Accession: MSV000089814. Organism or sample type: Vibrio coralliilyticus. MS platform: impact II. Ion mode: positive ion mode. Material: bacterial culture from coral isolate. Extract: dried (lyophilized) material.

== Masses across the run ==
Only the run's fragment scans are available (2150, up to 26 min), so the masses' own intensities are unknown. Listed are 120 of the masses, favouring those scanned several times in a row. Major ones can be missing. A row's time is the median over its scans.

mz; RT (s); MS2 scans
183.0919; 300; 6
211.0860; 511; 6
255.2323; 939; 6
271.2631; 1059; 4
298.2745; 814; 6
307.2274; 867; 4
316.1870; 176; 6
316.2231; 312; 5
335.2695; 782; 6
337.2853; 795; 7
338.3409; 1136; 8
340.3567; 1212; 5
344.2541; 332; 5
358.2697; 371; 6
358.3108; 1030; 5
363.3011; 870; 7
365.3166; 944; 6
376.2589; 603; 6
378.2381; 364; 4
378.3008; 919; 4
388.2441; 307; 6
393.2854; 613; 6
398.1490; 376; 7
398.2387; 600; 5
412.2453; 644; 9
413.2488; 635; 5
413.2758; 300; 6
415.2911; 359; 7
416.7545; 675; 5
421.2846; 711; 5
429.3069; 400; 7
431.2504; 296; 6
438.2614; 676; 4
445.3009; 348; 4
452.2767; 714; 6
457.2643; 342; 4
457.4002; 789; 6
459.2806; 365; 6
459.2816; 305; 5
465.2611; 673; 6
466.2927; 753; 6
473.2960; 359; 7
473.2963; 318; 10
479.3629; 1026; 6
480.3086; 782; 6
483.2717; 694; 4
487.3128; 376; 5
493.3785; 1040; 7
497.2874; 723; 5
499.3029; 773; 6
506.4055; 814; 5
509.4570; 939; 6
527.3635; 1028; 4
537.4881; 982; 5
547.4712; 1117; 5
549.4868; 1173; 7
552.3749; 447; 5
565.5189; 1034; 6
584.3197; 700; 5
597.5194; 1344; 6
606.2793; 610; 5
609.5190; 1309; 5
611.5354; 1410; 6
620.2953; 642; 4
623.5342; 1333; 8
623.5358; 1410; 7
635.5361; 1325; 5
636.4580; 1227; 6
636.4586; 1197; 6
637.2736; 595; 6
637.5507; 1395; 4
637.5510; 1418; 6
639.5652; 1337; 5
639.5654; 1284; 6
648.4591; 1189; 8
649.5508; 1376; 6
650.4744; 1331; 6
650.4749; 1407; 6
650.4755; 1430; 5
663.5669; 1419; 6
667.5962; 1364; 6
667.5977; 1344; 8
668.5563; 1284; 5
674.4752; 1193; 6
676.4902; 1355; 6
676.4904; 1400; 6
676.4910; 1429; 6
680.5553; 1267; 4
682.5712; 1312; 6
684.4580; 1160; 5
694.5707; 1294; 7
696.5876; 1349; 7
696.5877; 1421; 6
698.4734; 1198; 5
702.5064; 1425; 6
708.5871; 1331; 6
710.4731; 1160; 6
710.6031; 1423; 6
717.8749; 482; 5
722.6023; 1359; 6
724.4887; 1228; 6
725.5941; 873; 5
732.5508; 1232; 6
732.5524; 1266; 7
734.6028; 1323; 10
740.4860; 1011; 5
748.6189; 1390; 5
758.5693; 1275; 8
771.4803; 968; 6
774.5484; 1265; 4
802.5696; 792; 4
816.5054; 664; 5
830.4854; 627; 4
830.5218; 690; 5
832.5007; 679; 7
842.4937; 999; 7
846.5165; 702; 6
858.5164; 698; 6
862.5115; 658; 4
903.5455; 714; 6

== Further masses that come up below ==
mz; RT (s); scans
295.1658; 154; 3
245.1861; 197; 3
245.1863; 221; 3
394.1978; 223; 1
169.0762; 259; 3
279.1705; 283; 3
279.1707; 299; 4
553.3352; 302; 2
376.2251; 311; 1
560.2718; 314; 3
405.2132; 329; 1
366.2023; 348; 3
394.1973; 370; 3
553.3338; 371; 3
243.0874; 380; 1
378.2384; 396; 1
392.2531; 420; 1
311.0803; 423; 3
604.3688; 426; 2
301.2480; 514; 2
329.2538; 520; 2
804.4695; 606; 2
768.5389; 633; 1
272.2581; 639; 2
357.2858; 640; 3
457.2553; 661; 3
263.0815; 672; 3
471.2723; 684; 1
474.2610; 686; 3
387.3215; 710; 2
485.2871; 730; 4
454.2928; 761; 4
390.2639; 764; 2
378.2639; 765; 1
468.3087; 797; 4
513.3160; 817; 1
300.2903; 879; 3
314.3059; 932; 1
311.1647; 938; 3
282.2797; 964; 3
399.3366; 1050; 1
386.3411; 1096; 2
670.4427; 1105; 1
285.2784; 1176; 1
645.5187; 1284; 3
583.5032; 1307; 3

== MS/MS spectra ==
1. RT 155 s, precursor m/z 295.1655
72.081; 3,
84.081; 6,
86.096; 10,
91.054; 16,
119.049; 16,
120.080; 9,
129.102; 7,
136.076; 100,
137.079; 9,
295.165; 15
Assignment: Putatively H-Tyr-Leu-OH (C15H22N2O4, [M+H]+): CC(C)CC(NC(=O)C(N)Cc1ccc(O)cc1)C(=O)O Could also be H-Tyr-Ile-OH (CCC(C)C(NC(=O)C(N)Cc1ccc(O)cc1)C(=O)O).
Annotated peaks:
295.165 C15H23N2O4+ (precursor)
136.076 C8H10NO+
129.102 C6H13N2O+
120.080 C8H10N+
119.049 C8H7O+
91.054 C7H7+
86.096 C5H12N+
84.081 C5H10N+
72.081 C4H10N+

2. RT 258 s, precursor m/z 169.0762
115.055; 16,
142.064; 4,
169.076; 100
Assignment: [M+H]+ of C11H8N2; best candidate, uncertain: Norharman, c1ccc2c(c1)[nH]c1cnccc12. Estimated probability 0.54.
Candidates for C11H8N2 [M+H]+, with the chance of each:
54% Norharman, c1ccc2c(c1)[nH]c1cnccc12
4% 5-Carboline, c1ccc2c(c1)[nH]c1ccncc12
42% none of these
Annotated peaks:
169.076 C11H9N2+ (precursor)
142.064 C10H8N+
115.055 C9H7+

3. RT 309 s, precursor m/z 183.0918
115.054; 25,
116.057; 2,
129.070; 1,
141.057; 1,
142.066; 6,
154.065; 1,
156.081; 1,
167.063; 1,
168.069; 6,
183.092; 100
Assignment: Putatively Harman (C12H10N2, [M+H]+): Cc1nccc2c1[nH]c1ccccc12. Class: Alkaloids and derivatives / Harmala alkaloids.
Annotated peaks:
183.092 C12H11N2+ (precursor)
156.081 C11H10N+
154.065 C11H8N+
142.066 C10H8N+
129.070 C10H9+
115.054 C9H7+

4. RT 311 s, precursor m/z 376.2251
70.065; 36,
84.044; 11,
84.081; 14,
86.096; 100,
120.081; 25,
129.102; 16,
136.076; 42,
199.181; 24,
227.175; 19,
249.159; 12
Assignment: [M+H]+ of C17H33N3O4S; a weak lead is Leu-Ile-Met, CCC(C)C(NC(=O)C(N)CC(C)C)C(=O)NC(CCSC)C(=O)O or something close to it. Estimated probability 0.52.
Annotated peaks:
249.159 C14H21N2O2+
227.175 C12H23N2O2+
199.181 C11H23N2O+
136.076 C8H10NO+
129.102 C6H13N2O+
120.081 C8H10N+
86.096 C5H12N+
84.081 C5H10N+
84.044 C4H6NO+
70.065 C4H8N+

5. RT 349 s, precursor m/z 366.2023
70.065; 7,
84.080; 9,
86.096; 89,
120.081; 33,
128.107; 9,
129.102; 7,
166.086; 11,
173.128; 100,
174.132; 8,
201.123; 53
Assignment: [M+H]+ of C18H27N3O5; a weak lead is Ser-Leu-Phe, CC(C)CC(NC(=O)C(N)CO)C(=O)NC(Cc1ccccc1)C(=O)O or something close to it. Estimated probability 0.53. Class: Polypeptides.
Candidates for C18H27N3O5 [M+H]+, with the chance of each:
26% Ser-Leu-Phe, CC(C)CC(NC(=O)C(N)CO)C(=O)NC(Cc1ccccc1)C(=O)O
7% Ser-Ile-Phe, CCC(C)C(NC(=O)C(N)CO)C(=O)NC(Cc1ccccc1)C(=O)O
67% none of these
Annotated peaks:
201.123 C9H17N2O3+
173.128 C8H17N2O2+
166.086 C9H12NO2+
129.102 C6H13N2O+
128.107 C7H14NO+
120.081 C8H10N+
86.096 C5H12N+
84.080 C5H10N+
70.065 C4H8N+

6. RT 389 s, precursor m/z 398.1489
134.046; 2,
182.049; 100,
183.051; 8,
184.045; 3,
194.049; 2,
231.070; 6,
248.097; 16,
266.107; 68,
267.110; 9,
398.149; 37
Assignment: [M+H]+ of C16H23N5O5S; best candidate, uncertain: 2-Methylthioribosyl-trans-zeatin, CSc1nc(NCC=C(C)CO)c2ncn(C3OC(CO)C(O)C3O)c2n1. Estimated probability 0.69.
Candidates for C16H23N5O5S [M+H]+, with the chance of each:
69% 2-Methylthioribosyl-trans-zeatin, CSc1nc(NCC=C(C)CO)c2ncn(C3OC(CO)C(O)C3O)c2n1
31% none of these
Annotated peaks:
398.149 C16H24N5O5S+ (precursor)
266.107 C11H16N5OS+

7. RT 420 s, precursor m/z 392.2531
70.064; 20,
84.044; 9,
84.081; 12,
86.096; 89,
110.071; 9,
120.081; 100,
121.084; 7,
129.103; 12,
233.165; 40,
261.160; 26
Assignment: [M+H]+ of C21H33N3O4; a weak lead is Phe-Leu-Ile, CCC(C)C(NC(=O)C(CC(C)C)NC(=O)C(N)Cc1ccccc1)C(=O)O or something close to it. Estimated probability 0.52. Class: Polypeptides.
Annotated peaks:
261.160 C15H21N2O2+
233.165 C14H21N2O+
129.103 C6H13N2O+
120.081 C8H10N+
110.071 C5H8N3+
86.096 C5H12N+
84.081 C5H10N+
84.044 C4H6NO+
70.064 C4H8N+

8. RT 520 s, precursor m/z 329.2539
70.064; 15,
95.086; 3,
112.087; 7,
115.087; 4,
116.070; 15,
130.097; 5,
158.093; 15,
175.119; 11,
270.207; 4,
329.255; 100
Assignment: C16H32N4O3, seen as [M+H]+. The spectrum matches C10:0 N-Acyl Arginine, O=C(O)C(CCCN=C(N)N)NC(=O)CCCCCCCCC (MSI level 2).
Annotated peaks:
329.255 C16H33N4O3+ (precursor)
270.207 C15H28NO3+ (piece *CCCC(NC(=O)CCCCCCCCC)C(=O)O)
175.119 C6H15N4O2+ (piece *NC(CCCN=C(N)N)C(=O)O)
158.093 C6H12N3O2+ (piece *C(CCCN=C(N)N)C(=O)O)
130.097 C5H12N3O+
116.070 C5H10NO2+
115.087 C5H11N2O+
112.087 C5H10N3+
95.086 C7H11+
70.064 C4H8N+

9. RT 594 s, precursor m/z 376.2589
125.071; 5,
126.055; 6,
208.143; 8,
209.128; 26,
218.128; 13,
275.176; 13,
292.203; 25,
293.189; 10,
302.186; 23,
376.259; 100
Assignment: [M+H]+ of C21H33N3O3, probably CC(C)(C)C(=O)Nc1cc(NC(=O)C(C)(C)C)cc(NC(=O)C(C)(C)C)c1. Estimated probability 0.71. Class: Benzene and substituted derivatives.
Candidates for C21H33N3O3 [M+H]+, with the chance of each:
71% CC(C)(C)C(=O)Nc1cc(NC(=O)C(C)(C)C)cc(NC(=O)C(C)(C)C)c1
29% none of these
Annotated peaks:
376.259 C21H34N3O3+ (precursor)
302.186 C17H24N3O2+
292.203 C16H26N3O2+ (piece *Nc1cc(NC(=O)C(C)(C)C)cc(NC(=O)C(C)(C)C)c1)
275.176 C16H23N2O2+ (piece *c1cc(NC(=O)C(C)(C)C)cc(NC(=O)C(C)(C)C)c1)
218.128 C12H16N3O+
209.128 C11H17N2O2+
208.143 C11H18N3O+
126.055 C6H8NO2+
125.071 C6H9N2O+

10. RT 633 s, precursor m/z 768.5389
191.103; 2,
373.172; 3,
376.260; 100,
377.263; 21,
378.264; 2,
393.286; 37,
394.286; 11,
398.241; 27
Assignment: [2M+NH4]+ of C21H33N3O3; best candidate, uncertain: CC(C)(C)C(=O)Nc1cc(NC(=O)C(C)(C)C)cc(NC(=O)C(C)(C)C)c1. This ion alone may not settle the call. Estimated probability 0.51.
Annotated peaks:
394.286 C25H36N3O+
393.286 C21H37N4O3+
376.260 C21H34N3O3+

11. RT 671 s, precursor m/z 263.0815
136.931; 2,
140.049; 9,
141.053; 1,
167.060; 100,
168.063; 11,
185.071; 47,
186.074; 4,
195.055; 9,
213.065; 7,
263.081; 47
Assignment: [M+H]+ of C16H10N2O2; best candidate, uncertain: furan-2-yl(9H-pyrido[3,4-b]indol-1-yl)methanone, O=C(c1ccco1)c1nccc2c1[nH]c1ccccc12. Estimated probability 0.66.
Candidates for C16H10N2O2 [M+H]+, with the chance of each:
66% furan-2-yl(9H-pyrido[3,4-b]indol-1-yl)methanone, O=C(c1ccco1)c1nccc2c1[nH]c1ccccc12
3% furan-2-yl(pyrrolo[1,2-a]quinoxalin-4-yl)methanone, O=C(c1ccco1)c1nc2ccccc2n2cccc12
31% none of these
Annotated peaks:
263.081 C16H11N2O2+ (precursor)
213.065 C12H9N2O2+
195.055 C12H7N2O+
167.060 C11H7N2+
140.049 C10H6N+

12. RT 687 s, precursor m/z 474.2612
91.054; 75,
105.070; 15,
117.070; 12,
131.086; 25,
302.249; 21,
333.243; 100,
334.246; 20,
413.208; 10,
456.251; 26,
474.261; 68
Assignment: Level 3: LPE 18:4 | C23H40NO7P | [M+H]+. The chain is known only by its carbons and double bonds.
Annotated peaks:
474.261 C23H41NO7P+ (precursor)
456.251 C23H39NO6P+
413.208 C21H34O6P+
333.243 C21H33O3+
302.249 C20H32NO+
131.086 C10H11+
117.070 C9H9+
105.070 C8H9+
91.054 C7H7+

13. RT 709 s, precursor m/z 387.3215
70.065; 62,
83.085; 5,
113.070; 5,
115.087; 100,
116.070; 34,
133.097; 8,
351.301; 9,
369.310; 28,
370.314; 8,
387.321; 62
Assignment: Tentative: 3-hydroxyhexadecanoyl ornithine (C21H42N2O4, [M+H]+), CCCCCCCCCCCCCC(O)CC(=O)NC(CCCN)C(=O)O, or a close isomer. Chain isomers are possible.
Annotated peaks:
387.321 C21H43N2O4+ (precursor)
369.310 C21H41N2O3+
351.301 C21H39N2O2+
133.097 C5H13N2O2+
116.070 C5H10NO2+
115.087 C5H11N2O+
113.070 C5H9N2O+
83.085 C6H11+
70.065 C4H8N+

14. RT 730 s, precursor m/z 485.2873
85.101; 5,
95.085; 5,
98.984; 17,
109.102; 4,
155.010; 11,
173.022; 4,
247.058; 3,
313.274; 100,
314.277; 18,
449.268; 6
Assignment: Tentative: LPG 16:0 (C22H45O9P, [M+H]+).
Annotated peaks:
449.268 C22H42O7P+
313.274 C19H37O3+
173.022 C3H10O6P+
155.010 C3H8O5P+
109.102 C8H13+

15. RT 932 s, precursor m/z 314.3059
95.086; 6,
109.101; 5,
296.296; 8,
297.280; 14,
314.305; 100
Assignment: [M+H]+ of C19H39NO2; a weak lead is Heptadecanoyl Ethanolamide, CCCCCCCCCCCCCCCCC(=O)NCCO or something close to it. Estimated probability 0.67. Class: Organonitrogen compounds.
Annotated peaks:
314.305 C19H40NO2+ (precursor)
297.280 C19H37O2+
296.296 C19H38NO+
109.101 C8H13+
95.086 C7H11+

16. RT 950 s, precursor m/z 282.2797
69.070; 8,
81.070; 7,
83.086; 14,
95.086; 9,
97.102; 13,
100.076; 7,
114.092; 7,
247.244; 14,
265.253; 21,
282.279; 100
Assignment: [M+H]+ of FA 18:1 amide, C18H35NO; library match, given at the level the spectrum supports. Belongs to fatty acid amide.
Annotated peaks:
282.279 C18H36NO+ (precursor)
265.253 C18H33O+
247.244 C18H31+
114.092 C6H12NO+
100.076 C5H10NO+
97.102 C7H13+
95.086 C7H11+
83.086 C6H11+
81.070 C6H9+

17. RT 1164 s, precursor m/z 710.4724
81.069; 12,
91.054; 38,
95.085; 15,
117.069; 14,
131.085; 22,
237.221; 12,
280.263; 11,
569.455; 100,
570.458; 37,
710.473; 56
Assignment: PE 34:5, C39H68NO8P, [M+H]+; phosphatidylethanolamine by its class-specific fragments. Sum composition; the individual chains are not resolved.
Annotated peaks:
710.473 C39H69NO8P+ (precursor)
569.455 C37H61O4+
280.263 C18H34NO+
237.221 C16H29O+
131.085 C10H11+
117.069 C9H9+
95.085 C7H11+
91.054 C7H7+
81.069 C6H9+

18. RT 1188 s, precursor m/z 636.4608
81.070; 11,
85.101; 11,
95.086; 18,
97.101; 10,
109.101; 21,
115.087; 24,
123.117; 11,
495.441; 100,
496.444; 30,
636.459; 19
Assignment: Lipid: PE 28:0 (C33H66NO8P, [M+H]+).
Annotated peaks:
636.459 C33H67NO8P+ (precursor)
495.441 C31H59O4+
123.117 C9H15+
109.101 C8H13+
97.101 C7H13+
95.086 C7H11+
85.101 C6H13+
81.070 C6H9+

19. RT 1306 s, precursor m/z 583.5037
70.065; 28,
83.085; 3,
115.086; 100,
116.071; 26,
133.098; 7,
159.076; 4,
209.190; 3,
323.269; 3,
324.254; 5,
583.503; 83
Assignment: [M+H]+ of C34H66N2O5; a weak lead is CCCCCCCCCCCCCCC(=O)OC(CCCCCC)CCCCCCC(=O)NC(CCCN)C(=O)O or something close to it. Estimated probability 0.53. Class: Carboxylic acids and derivatives.
Candidates for C34H66N2O5 [M+H]+, with the chance of each:
15% CCCCCCCCCCCCCCC(=O)OC(CCCCCC)CCCCCCC(=O)NC(CCCN)C(=O)O
5% CCCCCCCCCCCC(CC(=O)NC(CCCN)C(=O)O)OC(=O)CCCCCCCCCCCC(C)C (in silico)
80% none of these
Annotated peaks:
583.503 C34H67N2O5+ (precursor)
324.254 C19H34NO3+
159.076 C6H11N2O3+
133.098 C5H13N2O2+
116.071 C5H10NO2+
115.086 C5H11N2O+
70.065 C4H8N+

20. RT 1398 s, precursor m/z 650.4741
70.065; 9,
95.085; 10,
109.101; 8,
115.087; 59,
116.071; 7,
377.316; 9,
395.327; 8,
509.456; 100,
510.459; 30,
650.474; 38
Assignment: Lipid: PE 29:0 (C34H68NO8P, [M+H]+).
Annotated peaks:
650.474 C34H69NO8P+ (precursor)
509.456 C32H61O4+
395.327 C21H48O4P+
377.316 C21H46O3P+
116.071 C5H10NO2+
109.101 C8H13+
95.085 C7H11+
70.065 C4H8N+

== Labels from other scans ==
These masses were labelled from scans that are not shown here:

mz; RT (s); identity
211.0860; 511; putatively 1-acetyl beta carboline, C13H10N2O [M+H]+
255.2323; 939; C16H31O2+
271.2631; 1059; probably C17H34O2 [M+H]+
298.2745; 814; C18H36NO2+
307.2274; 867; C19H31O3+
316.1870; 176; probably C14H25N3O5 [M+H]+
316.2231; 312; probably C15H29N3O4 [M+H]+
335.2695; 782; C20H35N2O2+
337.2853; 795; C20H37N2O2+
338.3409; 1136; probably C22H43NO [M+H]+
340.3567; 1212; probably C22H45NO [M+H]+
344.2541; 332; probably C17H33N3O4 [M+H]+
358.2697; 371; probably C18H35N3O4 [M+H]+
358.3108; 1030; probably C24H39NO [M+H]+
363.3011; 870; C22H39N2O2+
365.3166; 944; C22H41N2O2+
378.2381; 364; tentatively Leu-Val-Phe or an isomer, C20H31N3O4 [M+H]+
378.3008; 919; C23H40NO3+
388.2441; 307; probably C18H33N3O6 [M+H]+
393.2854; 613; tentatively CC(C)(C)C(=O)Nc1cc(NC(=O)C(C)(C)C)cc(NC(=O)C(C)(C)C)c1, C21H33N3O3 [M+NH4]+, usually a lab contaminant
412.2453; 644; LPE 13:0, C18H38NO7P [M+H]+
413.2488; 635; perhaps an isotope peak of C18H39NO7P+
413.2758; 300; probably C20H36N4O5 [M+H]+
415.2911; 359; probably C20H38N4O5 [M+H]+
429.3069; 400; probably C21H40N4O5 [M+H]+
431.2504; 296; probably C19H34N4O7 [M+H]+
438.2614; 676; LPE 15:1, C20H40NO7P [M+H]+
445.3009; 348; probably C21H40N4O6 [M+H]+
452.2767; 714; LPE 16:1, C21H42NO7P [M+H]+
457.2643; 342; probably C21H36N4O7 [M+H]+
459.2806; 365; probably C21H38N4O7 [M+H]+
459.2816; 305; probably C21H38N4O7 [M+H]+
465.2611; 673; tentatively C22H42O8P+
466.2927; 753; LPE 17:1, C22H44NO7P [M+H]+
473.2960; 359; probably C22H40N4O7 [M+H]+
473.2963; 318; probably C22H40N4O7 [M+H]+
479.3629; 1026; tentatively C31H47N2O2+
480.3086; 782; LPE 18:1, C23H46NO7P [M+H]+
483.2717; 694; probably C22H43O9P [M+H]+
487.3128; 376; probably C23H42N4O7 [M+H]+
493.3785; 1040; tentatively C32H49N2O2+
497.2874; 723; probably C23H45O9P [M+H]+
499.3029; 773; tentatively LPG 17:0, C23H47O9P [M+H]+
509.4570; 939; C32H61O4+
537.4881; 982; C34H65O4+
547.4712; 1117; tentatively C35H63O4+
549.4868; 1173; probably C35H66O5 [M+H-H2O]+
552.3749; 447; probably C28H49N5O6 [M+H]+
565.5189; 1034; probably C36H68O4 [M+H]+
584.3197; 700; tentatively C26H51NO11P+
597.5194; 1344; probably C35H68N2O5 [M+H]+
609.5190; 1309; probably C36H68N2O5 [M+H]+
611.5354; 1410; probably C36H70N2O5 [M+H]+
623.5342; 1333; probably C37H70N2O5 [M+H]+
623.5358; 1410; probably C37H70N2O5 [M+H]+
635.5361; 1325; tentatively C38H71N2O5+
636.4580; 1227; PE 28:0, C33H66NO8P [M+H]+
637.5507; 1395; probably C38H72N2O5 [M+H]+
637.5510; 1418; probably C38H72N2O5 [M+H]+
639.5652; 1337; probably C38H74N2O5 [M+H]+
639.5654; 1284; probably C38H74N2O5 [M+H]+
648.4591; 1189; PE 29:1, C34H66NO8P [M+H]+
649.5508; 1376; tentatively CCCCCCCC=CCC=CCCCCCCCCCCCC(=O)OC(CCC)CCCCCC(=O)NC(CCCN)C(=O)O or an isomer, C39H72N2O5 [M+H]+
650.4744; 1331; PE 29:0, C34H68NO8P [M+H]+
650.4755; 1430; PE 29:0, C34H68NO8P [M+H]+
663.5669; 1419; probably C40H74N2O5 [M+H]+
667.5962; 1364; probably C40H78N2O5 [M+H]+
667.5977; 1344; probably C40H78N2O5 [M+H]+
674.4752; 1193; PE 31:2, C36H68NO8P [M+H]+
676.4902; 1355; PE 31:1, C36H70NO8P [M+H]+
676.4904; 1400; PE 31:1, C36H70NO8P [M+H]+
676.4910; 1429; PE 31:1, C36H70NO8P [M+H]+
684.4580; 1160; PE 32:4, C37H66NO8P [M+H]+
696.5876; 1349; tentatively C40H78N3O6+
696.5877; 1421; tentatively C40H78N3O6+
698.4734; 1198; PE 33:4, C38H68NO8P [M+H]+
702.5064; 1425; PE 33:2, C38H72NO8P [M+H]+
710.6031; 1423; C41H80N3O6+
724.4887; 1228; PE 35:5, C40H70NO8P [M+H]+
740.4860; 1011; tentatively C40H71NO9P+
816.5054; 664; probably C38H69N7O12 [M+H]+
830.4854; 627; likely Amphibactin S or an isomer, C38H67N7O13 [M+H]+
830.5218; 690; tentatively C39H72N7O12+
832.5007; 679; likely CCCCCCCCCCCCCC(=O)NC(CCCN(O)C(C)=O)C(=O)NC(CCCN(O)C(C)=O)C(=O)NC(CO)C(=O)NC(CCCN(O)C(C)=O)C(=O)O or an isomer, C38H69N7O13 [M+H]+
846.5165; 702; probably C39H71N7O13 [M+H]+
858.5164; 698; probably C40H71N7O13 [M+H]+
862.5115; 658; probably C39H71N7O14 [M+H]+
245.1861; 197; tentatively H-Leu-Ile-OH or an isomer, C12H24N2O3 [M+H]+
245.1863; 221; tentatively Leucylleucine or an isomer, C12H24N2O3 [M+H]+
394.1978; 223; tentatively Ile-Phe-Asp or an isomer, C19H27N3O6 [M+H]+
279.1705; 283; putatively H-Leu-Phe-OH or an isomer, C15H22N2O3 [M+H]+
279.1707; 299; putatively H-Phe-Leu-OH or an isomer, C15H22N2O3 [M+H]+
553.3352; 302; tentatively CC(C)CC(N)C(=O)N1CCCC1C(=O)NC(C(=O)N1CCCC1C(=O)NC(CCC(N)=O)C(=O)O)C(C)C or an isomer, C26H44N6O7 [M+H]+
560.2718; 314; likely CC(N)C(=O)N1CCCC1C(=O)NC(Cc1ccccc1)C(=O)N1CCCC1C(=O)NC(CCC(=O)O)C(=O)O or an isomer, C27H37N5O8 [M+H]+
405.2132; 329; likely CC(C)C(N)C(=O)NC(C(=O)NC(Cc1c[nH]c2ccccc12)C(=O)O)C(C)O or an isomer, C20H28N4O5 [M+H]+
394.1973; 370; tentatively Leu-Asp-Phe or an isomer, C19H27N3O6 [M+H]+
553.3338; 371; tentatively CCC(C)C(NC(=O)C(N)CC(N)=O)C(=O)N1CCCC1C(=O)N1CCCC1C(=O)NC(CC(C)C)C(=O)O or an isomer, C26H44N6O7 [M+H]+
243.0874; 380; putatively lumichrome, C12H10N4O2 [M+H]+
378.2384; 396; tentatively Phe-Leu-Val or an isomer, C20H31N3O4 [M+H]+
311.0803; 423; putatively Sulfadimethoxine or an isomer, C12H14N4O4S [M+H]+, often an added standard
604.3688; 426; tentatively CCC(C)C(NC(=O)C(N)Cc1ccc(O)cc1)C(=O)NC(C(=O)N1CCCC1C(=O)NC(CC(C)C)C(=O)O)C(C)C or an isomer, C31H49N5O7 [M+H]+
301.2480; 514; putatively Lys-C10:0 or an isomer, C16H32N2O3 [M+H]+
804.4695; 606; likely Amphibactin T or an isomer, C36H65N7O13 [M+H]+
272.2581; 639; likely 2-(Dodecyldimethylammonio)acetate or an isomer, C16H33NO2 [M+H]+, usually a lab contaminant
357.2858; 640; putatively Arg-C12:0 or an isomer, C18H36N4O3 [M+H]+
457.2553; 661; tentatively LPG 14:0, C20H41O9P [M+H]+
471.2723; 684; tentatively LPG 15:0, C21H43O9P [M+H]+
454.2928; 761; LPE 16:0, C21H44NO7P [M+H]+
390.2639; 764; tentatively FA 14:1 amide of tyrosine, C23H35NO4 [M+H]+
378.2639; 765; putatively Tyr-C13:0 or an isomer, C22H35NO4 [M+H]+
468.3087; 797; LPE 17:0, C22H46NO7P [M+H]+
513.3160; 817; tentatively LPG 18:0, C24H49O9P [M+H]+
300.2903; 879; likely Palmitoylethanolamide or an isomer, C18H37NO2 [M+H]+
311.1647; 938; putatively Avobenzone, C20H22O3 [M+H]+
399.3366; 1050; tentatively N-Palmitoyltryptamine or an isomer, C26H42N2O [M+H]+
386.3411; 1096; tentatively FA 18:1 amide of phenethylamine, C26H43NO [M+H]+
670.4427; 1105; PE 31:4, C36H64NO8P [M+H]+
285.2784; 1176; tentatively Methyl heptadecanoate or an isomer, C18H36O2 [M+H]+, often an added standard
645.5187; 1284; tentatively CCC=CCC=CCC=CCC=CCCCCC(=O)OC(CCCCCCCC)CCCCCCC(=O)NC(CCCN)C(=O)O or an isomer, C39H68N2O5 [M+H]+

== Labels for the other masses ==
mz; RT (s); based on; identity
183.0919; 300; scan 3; putatively Harman, C12H10N2 [M+H]+
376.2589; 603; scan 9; likely CC(C)(C)C(=O)Nc1cc(NC(=O)C(C)(C)C)cc(NC(=O)C(C)(C)C)c1, C21H33N3O3 [M+H]+, usually a lab contaminant
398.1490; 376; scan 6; tentatively 2-Methylthioribosyl-trans-zeatin, C16H23N5O5S [M+H]+
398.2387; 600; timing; probably [M+Na]+ of the molecule that gives 376.2589 (C21H33N3O3), usually a lab contaminant
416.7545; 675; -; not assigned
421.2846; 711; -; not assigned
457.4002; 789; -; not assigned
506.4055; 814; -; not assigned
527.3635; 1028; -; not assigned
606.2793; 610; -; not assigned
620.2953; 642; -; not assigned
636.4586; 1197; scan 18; PE 28:0, C33H66NO8P [M+H]+
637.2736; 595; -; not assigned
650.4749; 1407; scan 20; PE 29:0, C34H68NO8P [M+H]+
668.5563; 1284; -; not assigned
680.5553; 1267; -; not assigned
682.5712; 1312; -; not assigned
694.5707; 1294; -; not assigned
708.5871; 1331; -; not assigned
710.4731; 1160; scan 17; PE 34:5, C39H68NO8P [M+H]+
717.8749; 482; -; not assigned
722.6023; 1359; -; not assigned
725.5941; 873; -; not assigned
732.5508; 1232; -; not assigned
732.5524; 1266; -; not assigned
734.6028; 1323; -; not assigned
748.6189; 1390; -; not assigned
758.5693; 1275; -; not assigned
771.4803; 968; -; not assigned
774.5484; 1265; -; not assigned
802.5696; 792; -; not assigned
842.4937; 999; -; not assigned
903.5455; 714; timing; probably [2M+H]+ of the molecule that gives 452.2767 (LPE 16:1)
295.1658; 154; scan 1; putatively H-Tyr-Leu-OH or an isomer, C15H22N2O4 [M+H]+
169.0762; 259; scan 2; tentatively Norharman, C11H8N2 [M+H]+
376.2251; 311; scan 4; tentatively Leu-Ile-Met or an isomer, C17H33N3O4S [M+H]+
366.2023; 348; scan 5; tentatively Ser-Leu-Phe or an isomer, C18H27N3O5 [M+H]+
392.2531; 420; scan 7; tentatively Phe-Leu-Ile or an isomer, C21H33N3O4 [M+H]+
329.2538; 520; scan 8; putatively C10:0 N-Acyl Arginine, C16H32N4O3 [M+H]+
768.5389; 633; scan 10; tentatively CC(C)(C)C(=O)Nc1cc(NC(=O)C(C)(C)C)cc(NC(=O)C(C)(C)C)c1, C21H33N3O3 [2M+NH4]+, usually a lab contaminant
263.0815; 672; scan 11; tentatively furan-2-yl(9H-pyrido[3,4-b]indol-1-yl)methanone, C16H10N2O2 [M+H]+
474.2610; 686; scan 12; LPE 18:4, C23H40NO7P [M+H]+
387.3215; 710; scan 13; tentatively 3-hydroxyhexadecanoyl ornithine or an isomer, C21H42N2O4 [M+H]+
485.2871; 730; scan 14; tentatively LPG 16:0 or an isomer, C22H45O9P [M+H]+
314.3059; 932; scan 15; tentatively Heptadecanoyl Ethanolamide or an isomer, C19H39NO2 [M+H]+
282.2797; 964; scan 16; putatively FA 18:1 amide, C18H35NO [M+H]+, usually a lab contaminant
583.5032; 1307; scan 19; tentatively CCCCCCCCCCCCCCC(=O)OC(CCCCCC)CCCCCCC(=O)NC(CCCN)C(=O)O or an isomer, C34H66N2O5 [M+H]+

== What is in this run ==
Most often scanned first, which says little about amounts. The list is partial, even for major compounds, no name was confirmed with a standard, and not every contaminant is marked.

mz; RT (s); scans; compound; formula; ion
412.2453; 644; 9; LPE 13:0; C18H38NO7P; [M+H]+
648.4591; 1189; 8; PE 29:1; C34H66NO8P; [M+H]+
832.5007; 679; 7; likely CCCCCCCCCCCCCC(=O)NC(CCCN(O)C(C)=O)C(=O)NC(CCCN(O)C(C)=O)C(=O)NC(CO)C(=O)NC(CCCN(O)C(C)=O)C(=O)O or an isomer; C38H69N7O13; [M+H]+
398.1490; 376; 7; tentatively 2-Methylthioribosyl-trans-zeatin; C16H23N5O5S; [M+H]+
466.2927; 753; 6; LPE 17:1; C22H44NO7P; [M+H]+
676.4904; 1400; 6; PE 31:1; C36H70NO8P; [M+H]+
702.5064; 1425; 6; PE 33:2; C38H72NO8P; [M+H]+
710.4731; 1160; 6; PE 34:5; C39H68NO8P; [M+H]+
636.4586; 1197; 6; PE 28:0; C33H66NO8P; [M+H]+
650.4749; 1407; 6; PE 29:0; C34H68NO8P; [M+H]+
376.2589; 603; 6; likely CC(C)(C)C(=O)Nc1cc(NC(=O)C(C)(C)C)cc(NC(=O)C(C)(C)C)c1, usually a lab contaminant; C21H33N3O3; [M+H]+
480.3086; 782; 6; LPE 18:1; C23H46NO7P; [M+H]+
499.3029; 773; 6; tentatively LPG 17:0; C23H47O9P; [M+H]+
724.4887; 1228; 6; PE 35:5; C40H70NO8P; [M+H]+
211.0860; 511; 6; putatively 1-acetyl beta carboline; C13H10N2O; [M+H]+
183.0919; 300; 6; putatively Harman; C12H10N2; [M+H]+
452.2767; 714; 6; LPE 16:1; C21H42NO7P; [M+H]+
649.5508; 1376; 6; tentatively CCCCCCCC=CCC=CCCCCCCCCCCCC(=O)OC(CCC)CCCCCC(=O)NC(CCCN)C(=O)O or an isomer; C39H72N2O5; [M+H]+
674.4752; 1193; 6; PE 31:2; C36H68NO8P; [M+H]+
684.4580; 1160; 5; PE 32:4; C37H66NO8P; [M+H]+
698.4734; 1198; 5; PE 33:4; C38H68NO8P; [M+H]+
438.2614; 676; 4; LPE 15:1; C20H40NO7P; [M+H]+
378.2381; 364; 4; tentatively Leu-Val-Phe or an isomer; C20H31N3O4; [M+H]+
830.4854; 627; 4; likely Amphibactin S or an isomer; C38H67N7O13; [M+H]+
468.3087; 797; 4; LPE 17:0; C22H46NO7P; [M+H]+
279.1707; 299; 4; putatively H-Phe-Leu-OH or an isomer; C15H22N2O3; [M+H]+
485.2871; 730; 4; tentatively LPG 16:0 or an isomer; C22H45O9P; [M+H]+
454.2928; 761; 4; LPE 16:0; C21H44NO7P; [M+H]+
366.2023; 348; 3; tentatively Ser-Leu-Phe or an isomer; C18H27N3O5; [M+H]+
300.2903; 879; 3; likely Palmitoylethanolamide or an isomer; C18H37NO2; [M+H]+
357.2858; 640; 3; putatively Arg-C12:0 or an isomer; C18H36N4O3; [M+H]+
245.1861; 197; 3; tentatively H-Leu-Ile-OH or an isomer; C12H24N2O3; [M+H]+
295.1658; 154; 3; putatively H-Tyr-Leu-OH or an isomer; C15H22N2O4; [M+H]+
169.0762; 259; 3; tentatively Norharman; C11H8N2; [M+H]+
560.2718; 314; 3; likely CC(N)C(=O)N1CCCC1C(=O)NC(Cc1ccccc1)C(=O)N1CCCC1C(=O)NC(CCC(=O)O)C(=O)O or an isomer; C27H37N5O8; [M+H]+
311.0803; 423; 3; putatively Sulfadimethoxine or an isomer, often an added standard; C12H14N4O4S; [M+H]+
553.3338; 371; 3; tentatively CCC(C)C(NC(=O)C(N)CC(N)=O)C(=O)N1CCCC1C(=O)N1CCCC1C(=O)NC(CC(C)C)C(=O)O or an isomer; C26H44N6O7; [M+H]+
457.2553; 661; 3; tentatively LPG 14:0; C20H41O9P; [M+H]+
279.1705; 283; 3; putatively H-Leu-Phe-OH or an isomer; C15H22N2O3; [M+H]+
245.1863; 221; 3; tentatively Leucylleucine or an isomer; C12H24N2O3; [M+H]+
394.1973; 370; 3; tentatively Leu-Asp-Phe or an isomer; C19H27N3O6; [M+H]+
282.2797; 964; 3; putatively FA 18:1 amide, usually a lab contaminant; C18H35NO; [M+H]+
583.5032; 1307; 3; tentatively CCCCCCCCCCCCCCC(=O)OC(CCCCCC)CCCCCCC(=O)NC(CCCN)C(=O)O or an isomer; C34H66N2O5; [M+H]+
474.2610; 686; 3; LPE 18:4; C23H40NO7P; [M+H]+
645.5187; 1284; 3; tentatively CCC=CCC=CCC=CCC=CCCCCC(=O)OC(CCCCCCCC)CCCCCCC(=O)NC(CCCN)C(=O)O or an isomer; C39H68N2O5; [M+H]+
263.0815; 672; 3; tentatively furan-2-yl(9H-pyrido[3,4-b]indol-1-yl)methanone; C16H10N2O2; [M+H]+
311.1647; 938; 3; putatively Avobenzone; C20H22O3; [M+H]+
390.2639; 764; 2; tentatively FA 14:1 amide of tyrosine; C23H35NO4; [M+H]+
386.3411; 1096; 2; tentatively FA 18:1 amide of phenethylamine; C26H43NO; [M+H]+
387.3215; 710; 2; tentatively 3-hydroxyhexadecanoyl ornithine or an isomer; C21H42N2O4; [M+H]+
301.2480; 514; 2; putatively Lys-C10:0 or an isomer; C16H32N2O3; [M+H]+
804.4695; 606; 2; likely Amphibactin T or an isomer; C36H65N7O13; [M+H]+
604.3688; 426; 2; tentatively CCC(C)C(NC(=O)C(N)Cc1ccc(O)cc1)C(=O)NC(C(=O)N1CCCC1C(=O)NC(CC(C)C)C(=O)O)C(C)C or an isomer; C31H49N5O7; [M+H]+
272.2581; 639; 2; likely 2-(Dodecyldimethylammonio)acetate or an isomer, usually a lab contaminant; C16H33NO2; [M+H]+
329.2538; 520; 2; putatively C10:0 N-Acyl Arginine; C16H32N4O3; [M+H]+
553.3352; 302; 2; tentatively CC(C)CC(N)C(=O)N1CCCC1C(=O)NC(C(=O)N1CCCC1C(=O)NC(CCC(N)=O)C(=O)O)C(C)C or an isomer; C26H44N6O7; [M+H]+
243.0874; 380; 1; putatively lumichrome; C12H10N4O2; [M+H]+
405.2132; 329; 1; likely CC(C)C(N)C(=O)NC(C(=O)NC(Cc1c[nH]c2ccccc12)C(=O)O)C(C)O or an isomer; C20H28N4O5; [M+H]+
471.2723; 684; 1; tentatively LPG 15:0; C21H43O9P; [M+H]+
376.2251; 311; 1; tentatively Leu-Ile-Met or an isomer; C17H33N3O4S; [M+H]+
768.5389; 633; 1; tentatively CC(C)(C)C(=O)Nc1cc(NC(=O)C(C)(C)C)cc(NC(=O)C(C)(C)C)c1, usually a lab contaminant; C21H33N3O3; [2M+NH4]+
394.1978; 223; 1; tentatively Ile-Phe-Asp or an isomer; C19H27N3O6; [M+H]+
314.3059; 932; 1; tentatively Heptadecanoyl Ethanolamide or an isomer; C19H39NO2; [M+H]+
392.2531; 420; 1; tentatively Phe-Leu-Ile or an isomer; C21H33N3O4; [M+H]+
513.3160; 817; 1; tentatively LPG 18:0; C24H49O9P; [M+H]+
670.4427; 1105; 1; PE 31:4; C36H64NO8P; [M+H]+
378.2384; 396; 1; tentatively Phe-Leu-Val or an isomer; C20H31N3O4; [M+H]+
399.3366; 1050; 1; tentatively N-Palmitoyltryptamine or an isomer; C26H42N2O; [M+H]+
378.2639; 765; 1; putatively Tyr-C13:0 or an isomer; C22H35NO4; [M+H]+
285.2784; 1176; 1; tentatively Methyl heptadecanoate or an isomer, often an added standard; C18H36O2; [M+H]+